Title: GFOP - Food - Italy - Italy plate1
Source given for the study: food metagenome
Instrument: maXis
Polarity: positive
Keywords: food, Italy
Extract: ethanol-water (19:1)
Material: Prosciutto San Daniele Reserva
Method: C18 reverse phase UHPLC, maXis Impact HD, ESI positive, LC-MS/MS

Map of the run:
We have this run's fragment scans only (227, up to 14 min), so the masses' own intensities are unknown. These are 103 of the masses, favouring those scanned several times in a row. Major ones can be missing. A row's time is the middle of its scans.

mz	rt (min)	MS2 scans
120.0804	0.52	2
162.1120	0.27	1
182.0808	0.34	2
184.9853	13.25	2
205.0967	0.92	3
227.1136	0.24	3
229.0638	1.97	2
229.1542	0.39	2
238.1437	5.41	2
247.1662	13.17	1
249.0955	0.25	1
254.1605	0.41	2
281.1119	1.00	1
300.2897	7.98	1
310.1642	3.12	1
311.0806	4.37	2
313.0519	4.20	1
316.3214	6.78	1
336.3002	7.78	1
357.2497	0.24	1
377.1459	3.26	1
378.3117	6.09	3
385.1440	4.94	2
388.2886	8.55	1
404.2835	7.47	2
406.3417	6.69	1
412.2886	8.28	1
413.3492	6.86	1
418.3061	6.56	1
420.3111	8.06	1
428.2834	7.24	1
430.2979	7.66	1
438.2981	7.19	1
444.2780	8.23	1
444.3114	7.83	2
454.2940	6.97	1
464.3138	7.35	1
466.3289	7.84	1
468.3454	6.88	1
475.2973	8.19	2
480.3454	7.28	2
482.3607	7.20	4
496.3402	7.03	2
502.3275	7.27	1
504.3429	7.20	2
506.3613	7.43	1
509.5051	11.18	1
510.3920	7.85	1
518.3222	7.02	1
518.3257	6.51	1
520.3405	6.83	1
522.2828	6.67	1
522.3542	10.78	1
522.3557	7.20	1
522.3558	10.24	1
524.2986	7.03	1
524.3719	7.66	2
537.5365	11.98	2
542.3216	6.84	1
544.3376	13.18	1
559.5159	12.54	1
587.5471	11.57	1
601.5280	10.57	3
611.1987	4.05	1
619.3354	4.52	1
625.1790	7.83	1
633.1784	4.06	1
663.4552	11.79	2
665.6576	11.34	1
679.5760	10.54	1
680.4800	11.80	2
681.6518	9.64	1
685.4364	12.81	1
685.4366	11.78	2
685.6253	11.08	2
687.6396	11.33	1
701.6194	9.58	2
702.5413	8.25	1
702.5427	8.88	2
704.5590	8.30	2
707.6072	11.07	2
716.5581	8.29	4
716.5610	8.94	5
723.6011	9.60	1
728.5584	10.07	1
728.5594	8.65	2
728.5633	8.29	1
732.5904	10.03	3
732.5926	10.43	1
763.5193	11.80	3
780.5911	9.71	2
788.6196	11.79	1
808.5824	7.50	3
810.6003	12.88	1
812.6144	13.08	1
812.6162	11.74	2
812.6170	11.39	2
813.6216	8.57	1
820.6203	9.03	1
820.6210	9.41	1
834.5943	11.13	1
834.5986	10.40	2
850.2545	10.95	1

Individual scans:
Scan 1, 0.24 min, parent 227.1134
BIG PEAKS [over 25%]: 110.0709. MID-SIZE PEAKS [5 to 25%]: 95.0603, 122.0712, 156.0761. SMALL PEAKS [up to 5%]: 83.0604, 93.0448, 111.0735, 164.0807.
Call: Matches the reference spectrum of Carnosine. Formula C9H14N4O3, ion [M+H]+, structure NCCC(O)=NC(Cc1cnc[nH]1)C(=O)O.
Peak formulas, by exact mass: 83.0604 C4H7N2+ (piece *Cc1cnc[nH]1); 93.0448 C5H5N2+; 95.0603 C5H7N2+; 110.0709 C5H8N3+ histidine immonium; 122.0712 C6H8N3+; 156.0761 C6H10N3O2+ (loss of C3H5NO); 164.0807 C8H10N3O+ (loss of CH5NO2)

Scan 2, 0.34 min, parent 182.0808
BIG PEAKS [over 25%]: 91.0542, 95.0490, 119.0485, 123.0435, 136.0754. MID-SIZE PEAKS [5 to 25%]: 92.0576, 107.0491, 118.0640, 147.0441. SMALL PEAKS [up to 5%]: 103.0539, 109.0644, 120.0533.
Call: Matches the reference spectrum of Tyrosine. Formula C9H11NO3, ion [M+H]+, structure NC(Cc1ccc(O)cc1)C(=O)O.
Peak formulas, by exact mass: 91.0542 C7H7+ benzyl/tropylium; 95.0490 C6H7O+ (piece *c1ccc(O)cc1); 103.0539 C8H7+ (loss of CH5NO3); 107.0491 C7H7O+ hydroxybenzyl; 109.0644 C7H9O+ (piece *Cc1ccc(O)cc1); 118.0640 C8H8N+ (loss of CH2O2 + H2O); 119.0485 C8H7O+ (loss of CH5NO2); 123.0435 C7H7O2+ (loss of C2H5NO); 136.0754 C8H10NO+ tyrosine immonium; 147.0441 C9H7O2+ (loss of H2O + NH3)

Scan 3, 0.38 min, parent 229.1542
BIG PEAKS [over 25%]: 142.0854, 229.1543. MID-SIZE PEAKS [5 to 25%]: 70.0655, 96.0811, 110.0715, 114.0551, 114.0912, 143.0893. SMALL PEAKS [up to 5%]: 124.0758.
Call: [M]+ of C11H21N2O3; best candidate, uncertain: Tmap, CC(C(=O)N1CCCC1C(=O)[O-])[N+](C)(C)C. Estimated probability 0.68.
Peak formulas, by exact mass: 70.0655 C4H8N+; 96.0811 C6H10N+; 114.0551 C5H8NO2+; 114.0912 C6H12NO+; 124.0758 C7H10NO+; 142.0854 C7H12NO2+ (loss of C4H9NO); 229.1543 precursor
Structure candidates, most likely first: Tmap, CC(C(=O)N1CCCC1C(=O)[O-])[N+](C)(C)C as [M]+, p=68%; C[N+](C)(C)CCC(=O)N1CCCC1C(=O)O as [M]+ (in silico), p=3%; other, p=29%

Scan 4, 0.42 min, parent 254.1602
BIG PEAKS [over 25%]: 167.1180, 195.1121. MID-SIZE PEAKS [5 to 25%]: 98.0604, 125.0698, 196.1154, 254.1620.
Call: Tentatively Verpacamide A, NC(N)=NCCCC1NC(=O)C2CCCN2C1=O or a related isomer (C11H19N5O2, [M+H]+). Estimated probability 0.68.
Peak formulas, by exact mass: 98.0604 C5H8NO+; 125.0698 C6H9N2O+; 167.1180 C9H15N2O+ (loss of C2H5N3O); 195.1121 C10H15N2O2+ (loss of CH5N3); 254.1620 precursor

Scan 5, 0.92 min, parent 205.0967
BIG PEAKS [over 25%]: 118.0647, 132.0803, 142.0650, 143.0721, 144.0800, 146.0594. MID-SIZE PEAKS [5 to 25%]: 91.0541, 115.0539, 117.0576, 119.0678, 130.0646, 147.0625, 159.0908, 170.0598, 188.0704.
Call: [M+H]+ of Tryptophan (C11H12N2O2); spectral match. NC(Cc1c[nH]c2ccccc12)C(=O)O.
Peak formulas, by exact mass: 91.0541 C7H7+; 115.0539 C9H7+ (loss of C2H6N2O2); 117.0576 C8H7N+•; 118.0647 C8H8N+ (piece *c1c[nH]c2ccccc12); 130.0646 C9H8N+ indolylmethyl (quinolinium); 132.0803 C9H10N+ (piece *Cc1c[nH]c2ccccc12); 142.0650 C10H8N+ (loss of CH5NO2); 143.0721 C10H9N+•; 144.0800 C10H10N+ (loss of CH3NO2); 146.0594 C9H8NO+ (loss of C2H5NO); 159.0908 C10H11N2+ tryptophan immonium; 170.0598 C11H8NO+ (loss of H2O + NH3); 188.0704 C11H10NO2+ (loss of NH3)

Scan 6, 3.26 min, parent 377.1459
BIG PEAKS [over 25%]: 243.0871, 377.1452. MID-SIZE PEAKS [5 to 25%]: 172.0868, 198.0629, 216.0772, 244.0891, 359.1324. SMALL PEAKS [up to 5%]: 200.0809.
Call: [M+H]+, C17H20N4O6, Cc1cc2nc3c(=O)[nH]c(=O)nc-3n(CC(O)C(O)C(O)CO)c2cc1C, Riboflavin [level 2].
Peak formulas, by exact mass: 172.0868 C10H10N3+; 200.0809 C11H10N3O+; 359.1324 C17H19N4O5+ (loss of H2O); 377.1452 precursor

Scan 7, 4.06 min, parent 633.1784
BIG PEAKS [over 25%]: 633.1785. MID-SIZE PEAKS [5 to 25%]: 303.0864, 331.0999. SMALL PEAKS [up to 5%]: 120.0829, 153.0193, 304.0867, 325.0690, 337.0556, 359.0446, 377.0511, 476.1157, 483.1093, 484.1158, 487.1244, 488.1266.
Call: [M+Na]+ of C28H34O15; probably Neohesperidin, COc1ccc(C2CC(=O)c3c(O)cc(OC4OC(CO)C(O)C(O)C4OC4OC(C)C(O)C(O)C4O)cc3O2)cc1O or a near isomer. Estimated probability 0.85.
Peak formulas, by exact mass: 303.0864 C16H15O6+; 337.0556 C15H13O9+; 484.1158 C19H25NaO13+•; 487.1244 C24H23O11+; 633.1785 precursor
Structure candidates for C28H34O15 [M+Na]+, most likely first: Neohesperidin, COc1ccc(C2CC(=O)c3c(O)cc(OC4OC(CO)C(O)C(O)C4OC4OC(C)C(O)C(O)C4O)cc3O2)cc1O, p=9%; Hesperidin, COc1ccc(C2CC(=O)c3c(O)cc(OC4OC(COC5OC(C)C(O)C(O)C5O)C(O)C(O)C4O)cc3O2)cc1O, p=6%; COc1cc(C2CC(=O)c3c(O)cc(OC4OC(CO)C(O)C(O)C4OC4OC(C)C(O)C(O)C4O)cc3O2)ccc1O, p=6%; COc1ccc(C=CC(=O)c2c(O)cc(OC3OC(CO)C(O)C(O)C3OC3OC(C)C(O)C(O)C3O)cc2O)cc1O, p=6%; Clematin, COc1cc(C2CC(=O)c3c(O)cc(OC4OC(COC5OC(C)C(O)C(O)C5O)C(O)C(O)C4O)cc3O2)ccc1O, p=4%; other, p=69%

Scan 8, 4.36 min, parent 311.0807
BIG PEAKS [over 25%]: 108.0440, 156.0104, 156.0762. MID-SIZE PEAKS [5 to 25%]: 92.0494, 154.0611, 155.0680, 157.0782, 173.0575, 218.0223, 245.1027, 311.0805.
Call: [M+H]+ of C12H14N4O4S, probably Sulfadimethoxine, COc1cc(NS(=O)(=O)c2ccc(N)cc2)nc(OC)n1. Estimated probability 0.79. Class: Benzene and substituted derivatives.
Peak formulas, by exact mass: 92.0494 C6H6N+ (piece *c1ccc(N)cc1); 108.0440 C6H6NO+; 154.0611 C6H8N3O2+ (piece *Nc1cc(OC)nc(OC)n1); 156.0104 C6H6NO2S+ (piece *S(=O)(=O)c1ccc(N)cc1); 156.0762 C6H10N3O2+ (piece *Nc1cc(OC)nc(OC)n1); 218.0223 C6H8N3O4S+ (piece *S(=O)(=O)Nc1cc(OC)nc(OC)n1); 245.1027 C12H13N4O2+ (loss of H2O2S); 311.0805 precursor
Structure candidates for C12H14N4O4S [M+H]+, most likely first: Sulfadimethoxine, COc1cc(NS(=O)(=O)c2ccc(N)cc2)nc(OC)n1, p=79%; sulphamoprine, COc1cc(OC)nc(NS(=O)(=O)c2ccc(N)cc2)n1, p=9%; Sulfadoxine, COc1ncnc(NS(=O)(=O)c2ccc(N)cc2)c1OC, p=5%; other, p=7%

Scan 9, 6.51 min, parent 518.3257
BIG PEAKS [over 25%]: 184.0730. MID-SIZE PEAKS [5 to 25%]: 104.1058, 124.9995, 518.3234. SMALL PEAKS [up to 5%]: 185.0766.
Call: LPC 18:3, C26H48NO7P, [M+H]+; lysophosphatidylcholine by its class-specific fragments.
Peak formulas, by exact mass: 104.1058 C5H14NO+; 124.9995 C2H6O4P+; 518.3234 precursor

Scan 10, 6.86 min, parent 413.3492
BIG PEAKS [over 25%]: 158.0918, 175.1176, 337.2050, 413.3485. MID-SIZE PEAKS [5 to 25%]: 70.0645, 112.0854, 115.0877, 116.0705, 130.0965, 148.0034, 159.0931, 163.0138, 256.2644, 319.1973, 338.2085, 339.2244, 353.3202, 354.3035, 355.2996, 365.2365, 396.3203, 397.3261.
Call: Tentatively C16:0 N-Acyl Arginine, CCCCCCCCCCCCCCCC(=O)NC(CCCN=C(N)N)C(=O)O or a related isomer (C22H44N4O3, [M+H]+). Estimated probability 0.67.
Peak formulas, by exact mass: 70.0645 C4H8N+; 116.0705 C5H10NO2+; 130.0965 C5H12N3O+; 158.0918 C6H12N3O2+; 175.1176 C6H15N4O2+; 256.2644 C16H34NO+; 396.3203 C22H42N3O3+ (loss of NH3); 413.3485 precursor

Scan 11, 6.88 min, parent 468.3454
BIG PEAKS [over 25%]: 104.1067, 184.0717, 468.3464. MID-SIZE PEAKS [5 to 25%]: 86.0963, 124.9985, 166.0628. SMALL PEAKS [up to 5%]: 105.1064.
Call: Tentatively the lipid LPC O-15:0 (C23H50NO6P, [M+H]+). Estimated probability 0.61.
Peak formulas, by exact mass: 86.0963 C5H12N+; 104.1067 C5H14NO+; 124.9985 C2H6O4P+; 166.0628 C5H13NO3P+; 468.3464 precursor

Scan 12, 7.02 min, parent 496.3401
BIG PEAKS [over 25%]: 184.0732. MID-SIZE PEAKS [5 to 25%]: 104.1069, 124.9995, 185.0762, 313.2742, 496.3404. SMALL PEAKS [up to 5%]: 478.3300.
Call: LPC 16:0, C24H50NO7P, [M+H]+; lysophosphatidylcholine by its class-specific fragments.
Peak formulas, by exact mass: 104.1069 C5H14NO+; 124.9995 C2H6O4P+; 313.2742 C19H37O3+; 478.3300 C24H49NO6P+ (loss of H2O); 496.3404 precursor

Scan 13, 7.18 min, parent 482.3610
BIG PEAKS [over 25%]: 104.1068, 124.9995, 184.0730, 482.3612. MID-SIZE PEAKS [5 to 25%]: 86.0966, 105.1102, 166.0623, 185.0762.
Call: Lipid LPC O-16:0 (C24H52NO6P, [M+H]+), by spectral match.
Peak formulas, by exact mass: 86.0966 C5H12N+; 104.1068 C5H14NO+; 124.9995 C2H6O4P+; 166.0623 C5H13NO3P+; 482.3612 precursor

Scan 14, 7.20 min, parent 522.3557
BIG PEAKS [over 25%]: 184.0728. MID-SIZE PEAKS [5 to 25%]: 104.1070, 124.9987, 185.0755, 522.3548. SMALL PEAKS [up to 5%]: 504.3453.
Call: lysophosphatidylcholine; LPC 18:1; C26H52NO7P; [M+H]+.
Peak formulas, by exact mass: 104.1070 C5H14NO+; 124.9987 C2H6O4P+; 504.3453 C26H51NO6P+ (loss of H2O); 522.3548 precursor

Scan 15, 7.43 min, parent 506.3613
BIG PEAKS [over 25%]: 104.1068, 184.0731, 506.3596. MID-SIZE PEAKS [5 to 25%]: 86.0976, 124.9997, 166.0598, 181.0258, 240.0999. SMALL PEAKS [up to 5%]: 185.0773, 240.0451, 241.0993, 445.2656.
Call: Tentatively the lipid LPC O-18:2 (C26H52NO6P, [M+H]+). Estimated probability 0.51.
Peak formulas, by exact mass: 104.1068 C5H14NO+; 124.9997 C2H6O4P+; 181.0258 C5H10O5P+; 506.3596 precursor

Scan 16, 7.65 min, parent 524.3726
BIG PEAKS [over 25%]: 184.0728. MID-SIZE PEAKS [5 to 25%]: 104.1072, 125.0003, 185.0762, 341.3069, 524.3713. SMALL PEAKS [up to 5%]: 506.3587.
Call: Fragments are those of a lysophosphatidylcholine. Mass fits LPC 18:0, C26H54NO7P, as [M+H]+. Branching and the place of the chain on the backbone are not determined.
Peak formulas, by exact mass: 104.1072 C5H14NO+; 125.0003 C2H6O4P+; 506.3587 C26H53NO6P+ (loss of H2O); 524.3713 precursor

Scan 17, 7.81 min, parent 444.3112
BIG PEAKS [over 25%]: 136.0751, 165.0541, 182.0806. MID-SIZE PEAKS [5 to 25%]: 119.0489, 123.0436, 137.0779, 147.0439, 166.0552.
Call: Lipid FA 18:2 amide of tyrosine (C27H41NO4, [M+H]+), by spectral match.
Peak formulas, by exact mass: 119.0489 C8H7O+; 123.0436 C7H7O2+; 136.0751 C8H10NO+; 147.0439 C9H7O2+; 165.0541 C9H9O3+; 182.0806 C9H12NO3+

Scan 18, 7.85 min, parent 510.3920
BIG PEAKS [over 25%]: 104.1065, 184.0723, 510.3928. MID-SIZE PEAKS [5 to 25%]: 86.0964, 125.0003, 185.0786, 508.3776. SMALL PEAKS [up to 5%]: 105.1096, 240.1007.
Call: Likely the lipid LPC O-18:0 (C26H56NO6P, [M+H]+). Estimated probability 0.77.
Peak formulas, by exact mass: 86.0964 C5H12N+; 104.1065 C5H14NO+; 125.0003 C2H6O4P+; 510.3928 precursor

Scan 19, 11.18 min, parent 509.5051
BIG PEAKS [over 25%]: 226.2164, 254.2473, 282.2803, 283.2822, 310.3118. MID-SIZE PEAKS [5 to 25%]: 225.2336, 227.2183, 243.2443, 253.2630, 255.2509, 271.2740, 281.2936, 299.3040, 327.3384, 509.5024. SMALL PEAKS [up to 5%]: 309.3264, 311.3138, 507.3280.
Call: Tentatively N-[2-(tetradecanoylamino)ethyl]hexadecanamide, CCCCCCCCCCCCCCCC(=O)NCCNC(=O)CCCCCCCCCCCCC or a related isomer (C32H64N2O2, [M+H]+). Estimated probability 0.50.
Peak formulas, by exact mass: 226.2164 C14H28NO+; 253.2630 C16H33N2+; 254.2473 C16H32NO+; 271.2740 C16H35N2O+; 281.2936 C18H37N2+; 282.2803 C18H36NO+; 299.3040 C18H39N2O+; 309.3264 C20H41N2+; 310.3118 C20H40NO+; 327.3384 C20H43N2O+; 509.5024 precursor

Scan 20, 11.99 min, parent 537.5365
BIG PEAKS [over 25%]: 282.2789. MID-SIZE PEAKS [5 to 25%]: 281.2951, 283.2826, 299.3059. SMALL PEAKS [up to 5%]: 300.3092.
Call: Tentatively N-[2-(hexadecanoylamino)ethyl]hexadecanamide, CCCCCCCCCCCCCCCC(=O)NCCNC(=O)CCCCCCCCCCCCCCC or a related isomer (C34H68N2O2, [M+H]+). Estimated probability 0.68.
Peak formulas, by exact mass: 281.2951 C18H37N2+; 282.2789 C18H36NO+; 299.3059 C18H39N2O+

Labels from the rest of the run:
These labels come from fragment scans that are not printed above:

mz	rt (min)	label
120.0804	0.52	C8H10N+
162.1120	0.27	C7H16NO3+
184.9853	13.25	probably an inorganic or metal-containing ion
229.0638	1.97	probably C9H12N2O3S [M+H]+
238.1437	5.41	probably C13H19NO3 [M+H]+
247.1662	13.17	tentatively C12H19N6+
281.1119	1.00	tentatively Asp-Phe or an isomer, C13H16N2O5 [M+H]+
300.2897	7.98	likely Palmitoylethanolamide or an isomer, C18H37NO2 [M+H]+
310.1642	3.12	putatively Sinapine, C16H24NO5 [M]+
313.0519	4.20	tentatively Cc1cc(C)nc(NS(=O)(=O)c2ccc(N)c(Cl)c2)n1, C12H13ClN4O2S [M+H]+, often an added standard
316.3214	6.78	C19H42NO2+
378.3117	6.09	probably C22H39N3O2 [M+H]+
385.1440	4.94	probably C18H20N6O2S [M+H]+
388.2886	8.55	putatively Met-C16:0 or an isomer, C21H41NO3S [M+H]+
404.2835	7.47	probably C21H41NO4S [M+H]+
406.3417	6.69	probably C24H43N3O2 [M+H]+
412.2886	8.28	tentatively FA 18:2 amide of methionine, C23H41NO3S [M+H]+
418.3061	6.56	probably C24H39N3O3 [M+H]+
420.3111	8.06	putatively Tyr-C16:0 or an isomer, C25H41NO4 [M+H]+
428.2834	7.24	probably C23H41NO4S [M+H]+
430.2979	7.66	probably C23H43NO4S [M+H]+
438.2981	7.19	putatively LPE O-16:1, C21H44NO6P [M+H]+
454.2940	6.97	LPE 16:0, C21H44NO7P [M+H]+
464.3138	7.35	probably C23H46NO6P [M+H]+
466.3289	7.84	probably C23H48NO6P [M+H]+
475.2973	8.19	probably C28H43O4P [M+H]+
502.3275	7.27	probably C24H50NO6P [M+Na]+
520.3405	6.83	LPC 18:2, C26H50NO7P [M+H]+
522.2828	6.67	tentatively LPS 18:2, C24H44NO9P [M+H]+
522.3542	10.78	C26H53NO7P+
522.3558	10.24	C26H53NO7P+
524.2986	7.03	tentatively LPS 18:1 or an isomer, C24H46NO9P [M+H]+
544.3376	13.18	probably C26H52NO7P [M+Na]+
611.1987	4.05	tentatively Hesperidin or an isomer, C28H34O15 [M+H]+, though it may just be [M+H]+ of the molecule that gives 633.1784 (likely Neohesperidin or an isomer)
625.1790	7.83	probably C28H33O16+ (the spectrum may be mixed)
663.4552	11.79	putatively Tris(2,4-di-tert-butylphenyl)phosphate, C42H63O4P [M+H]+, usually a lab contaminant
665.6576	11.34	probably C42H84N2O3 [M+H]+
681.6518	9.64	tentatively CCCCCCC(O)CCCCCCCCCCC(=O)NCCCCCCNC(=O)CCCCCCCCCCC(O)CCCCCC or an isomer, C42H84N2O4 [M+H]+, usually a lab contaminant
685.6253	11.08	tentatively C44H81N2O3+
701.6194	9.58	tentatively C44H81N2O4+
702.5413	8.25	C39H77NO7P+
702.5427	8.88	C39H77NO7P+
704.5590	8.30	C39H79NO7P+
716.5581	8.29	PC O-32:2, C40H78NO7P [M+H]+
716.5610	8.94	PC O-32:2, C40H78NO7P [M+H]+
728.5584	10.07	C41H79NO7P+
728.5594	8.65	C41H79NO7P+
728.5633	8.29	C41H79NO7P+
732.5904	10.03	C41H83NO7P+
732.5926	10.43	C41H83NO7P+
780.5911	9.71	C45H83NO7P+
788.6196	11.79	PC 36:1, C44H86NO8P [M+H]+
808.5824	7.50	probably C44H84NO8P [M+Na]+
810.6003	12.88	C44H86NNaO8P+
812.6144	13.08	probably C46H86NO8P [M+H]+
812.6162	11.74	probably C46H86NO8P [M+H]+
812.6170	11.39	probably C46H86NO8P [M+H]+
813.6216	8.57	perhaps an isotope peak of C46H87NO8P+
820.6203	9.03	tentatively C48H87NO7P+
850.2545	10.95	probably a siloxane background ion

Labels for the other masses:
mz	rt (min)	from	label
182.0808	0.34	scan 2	putatively Tyrosine, C9H11NO3 [M+H]+
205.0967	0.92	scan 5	putatively Tryptophan, C11H12N2O2 [M+H]+
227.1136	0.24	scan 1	putatively Carnosine, C9H14N4O3 [M+H]+
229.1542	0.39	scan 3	tentatively Tmap, C11H21N2O3 [M]+
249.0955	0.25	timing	probably [M+Na]+ of the molecule that gives 227.1136 (putatively Carnosine)
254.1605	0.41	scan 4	tentatively Verpacamide A or an isomer, C11H19N5O2 [M+H]+
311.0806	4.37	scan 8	likely Sulfadimethoxine, C12H14N4O4S [M+H]+, often an added standard
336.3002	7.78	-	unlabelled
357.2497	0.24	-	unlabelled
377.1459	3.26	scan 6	putatively Riboflavin, C17H20N4O6 [M+H]+
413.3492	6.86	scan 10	tentatively C16:0 N-Acyl Arginine or an isomer, C22H44N4O3 [M+H]+
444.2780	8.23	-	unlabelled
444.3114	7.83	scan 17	putatively FA 18:2 amide of tyrosine, C27H41NO4 [M+H]+
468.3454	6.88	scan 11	tentatively LPC O-15:0, C23H50NO6P [M+H]+
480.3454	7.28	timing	probably [M+H]+ of the molecule that gives 502.3275 (C24H50NO6P)
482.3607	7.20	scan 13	putatively LPC O-16:0, C24H52NO6P [M+H]+
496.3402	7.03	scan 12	LPC 16:0, C24H50NO7P [M+H]+
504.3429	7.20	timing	probably [M+Na]+ of the molecule that gives 482.3607 (putatively LPC O-16:0)
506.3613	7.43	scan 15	tentatively LPC O-18:2, C26H52NO6P [M+H]+
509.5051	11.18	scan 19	tentatively N-[2-(tetradecanoylamino)ethyl]hexadecanamide or an isomer, C32H64N2O2 [M+H]+, usually a lab contaminant
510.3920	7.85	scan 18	likely LPC O-18:0, C26H56NO6P [M+H]+
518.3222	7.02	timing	probably [M+Na]+ of the molecule that gives 496.3402 (LPC 16:0)
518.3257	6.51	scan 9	LPC 18:3, C26H48NO7P [M+H]+
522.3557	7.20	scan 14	LPC 18:1, C26H52NO7P [M+H]+
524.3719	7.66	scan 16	LPC 18:0, C26H54NO7P [M+H]+
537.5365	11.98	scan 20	tentatively N-[2-(hexadecanoylamino)ethyl]hexadecanamide or an isomer, C34H68N2O2 [M+H]+, usually a lab contaminant
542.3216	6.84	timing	probably [M+Na]+ of the molecule that gives 520.3405 (LPC 18:2)
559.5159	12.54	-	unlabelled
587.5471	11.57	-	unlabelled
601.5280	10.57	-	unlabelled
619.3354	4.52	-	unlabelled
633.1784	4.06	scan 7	likely Neohesperidin or an isomer, C28H34O15 [M+Na]+
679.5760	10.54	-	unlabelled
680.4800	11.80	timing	probably [M+NH4]+ of the molecule that gives 663.4552 (putatively Tris(2,4-di-tert-butylphenyl)phosphate), usually a lab contaminant
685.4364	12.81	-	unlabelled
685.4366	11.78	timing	probably [M+Na]+ of the molecule that gives 663.4552 (putatively Tris(2,4-di-tert-butylphenyl)phosphate), usually a lab contaminant
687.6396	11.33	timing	probably [M+Na]+ of the molecule that gives 665.6576 (C42H84N2O3)
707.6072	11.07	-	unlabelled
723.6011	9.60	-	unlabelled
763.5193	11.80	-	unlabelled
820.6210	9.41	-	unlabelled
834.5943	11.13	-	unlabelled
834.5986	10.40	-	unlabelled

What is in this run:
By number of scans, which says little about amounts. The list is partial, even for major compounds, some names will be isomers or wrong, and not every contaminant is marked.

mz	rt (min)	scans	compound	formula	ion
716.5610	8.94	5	PC O-32:2	C40H78NO7P	[M+H]+
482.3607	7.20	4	putatively LPC O-16:0	C24H52NO6P	[M+H]+
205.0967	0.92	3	putatively Tryptophan	C11H12N2O2	[M+H]+
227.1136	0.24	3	putatively Carnosine	C9H14N4O3	[M+H]+
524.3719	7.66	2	LPC 18:0	C26H54NO7P	[M+H]+
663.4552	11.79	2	putatively Tris(2,4-di-tert-butylphenyl)phosphate, usually a lab contaminant	C42H63O4P	[M+H]+
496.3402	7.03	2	LPC 16:0	C24H50NO7P	[M+H]+
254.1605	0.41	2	tentatively Verpacamide A or an isomer	C11H19N5O2	[M+H]+
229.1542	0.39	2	tentatively Tmap	C11H21N2O3	[M]+
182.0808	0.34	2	putatively Tyrosine	C9H11NO3	[M+H]+
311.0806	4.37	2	likely Sulfadimethoxine, often an added standard	C12H14N4O4S	[M+H]+
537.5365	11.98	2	tentatively N-[2-(hexadecanoylamino)ethyl]hexadecanamide or an isomer, usually a lab contaminant	C34H68N2O2	[M+H]+
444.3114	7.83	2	putatively FA 18:2 amide of tyrosine	C27H41NO4	[M+H]+
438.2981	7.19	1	putatively LPE O-16:1	C21H44NO6P	[M+H]+
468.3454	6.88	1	tentatively LPC O-15:0	C23H50NO6P	[M+H]+
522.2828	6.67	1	tentatively LPS 18:2	C24H44NO9P	[M+H]+
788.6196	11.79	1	PC 36:1	C44H86NO8P	[M+H]+
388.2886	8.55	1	putatively Met-C16:0 or an isomer	C21H41NO3S	[M+H]+
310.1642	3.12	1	putatively Sinapine	C16H24NO5	[M]+
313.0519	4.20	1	tentatively Cc1cc(C)nc(NS(=O)(=O)c2ccc(N)c(Cl)c2)n1, often an added standard	C12H13ClN4O2S	[M+H]+
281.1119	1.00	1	tentatively Asp-Phe or an isomer	C13H16N2O5	[M+H]+
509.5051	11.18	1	tentatively N-[2-(tetradecanoylamino)ethyl]hexadecanamide or an isomer, usually a lab contaminant	C32H64N2O2	[M+H]+
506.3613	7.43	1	tentatively LPC O-18:2	C26H52NO6P	[M+H]+
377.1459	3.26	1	putatively Riboflavin	C17H20N4O6	[M+H]+
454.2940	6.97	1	LPE 16:0	C21H44NO7P	[M+H]+
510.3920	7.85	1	likely LPC O-18:0	C26H56NO6P	[M+H]+
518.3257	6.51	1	LPC 18:3	C26H48NO7P	[M+H]+
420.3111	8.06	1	putatively Tyr-C16:0 or an isomer	C25H41NO4	[M+H]+
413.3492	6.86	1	tentatively C16:0 N-Acyl Arginine or an isomer	C22H44N4O3	[M+H]+
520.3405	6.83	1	LPC 18:2	C26H50NO7P	[M+H]+
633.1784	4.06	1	likely Neohesperidin or an isomer	C28H34O15	[M+Na]+
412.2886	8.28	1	tentatively FA 18:2 amide of methionine	C23H41NO3S	[M+H]+
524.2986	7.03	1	tentatively LPS 18:1 or an isomer	C24H46NO9P	[M+H]+
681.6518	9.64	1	tentatively CCCCCCC(O)CCCCCCCCCCC(=O)NCCCCCCNC(=O)CCCCCCCCCCC(O)CCCCCC or an isomer, usually a lab contaminant	C42H84N2O4	[M+H]+
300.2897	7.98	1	likely Palmitoylethanolamide or an isomer	C18H37NO2	[M+H]+
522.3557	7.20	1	LPC 18:1	C26H52NO7P	[M+H]+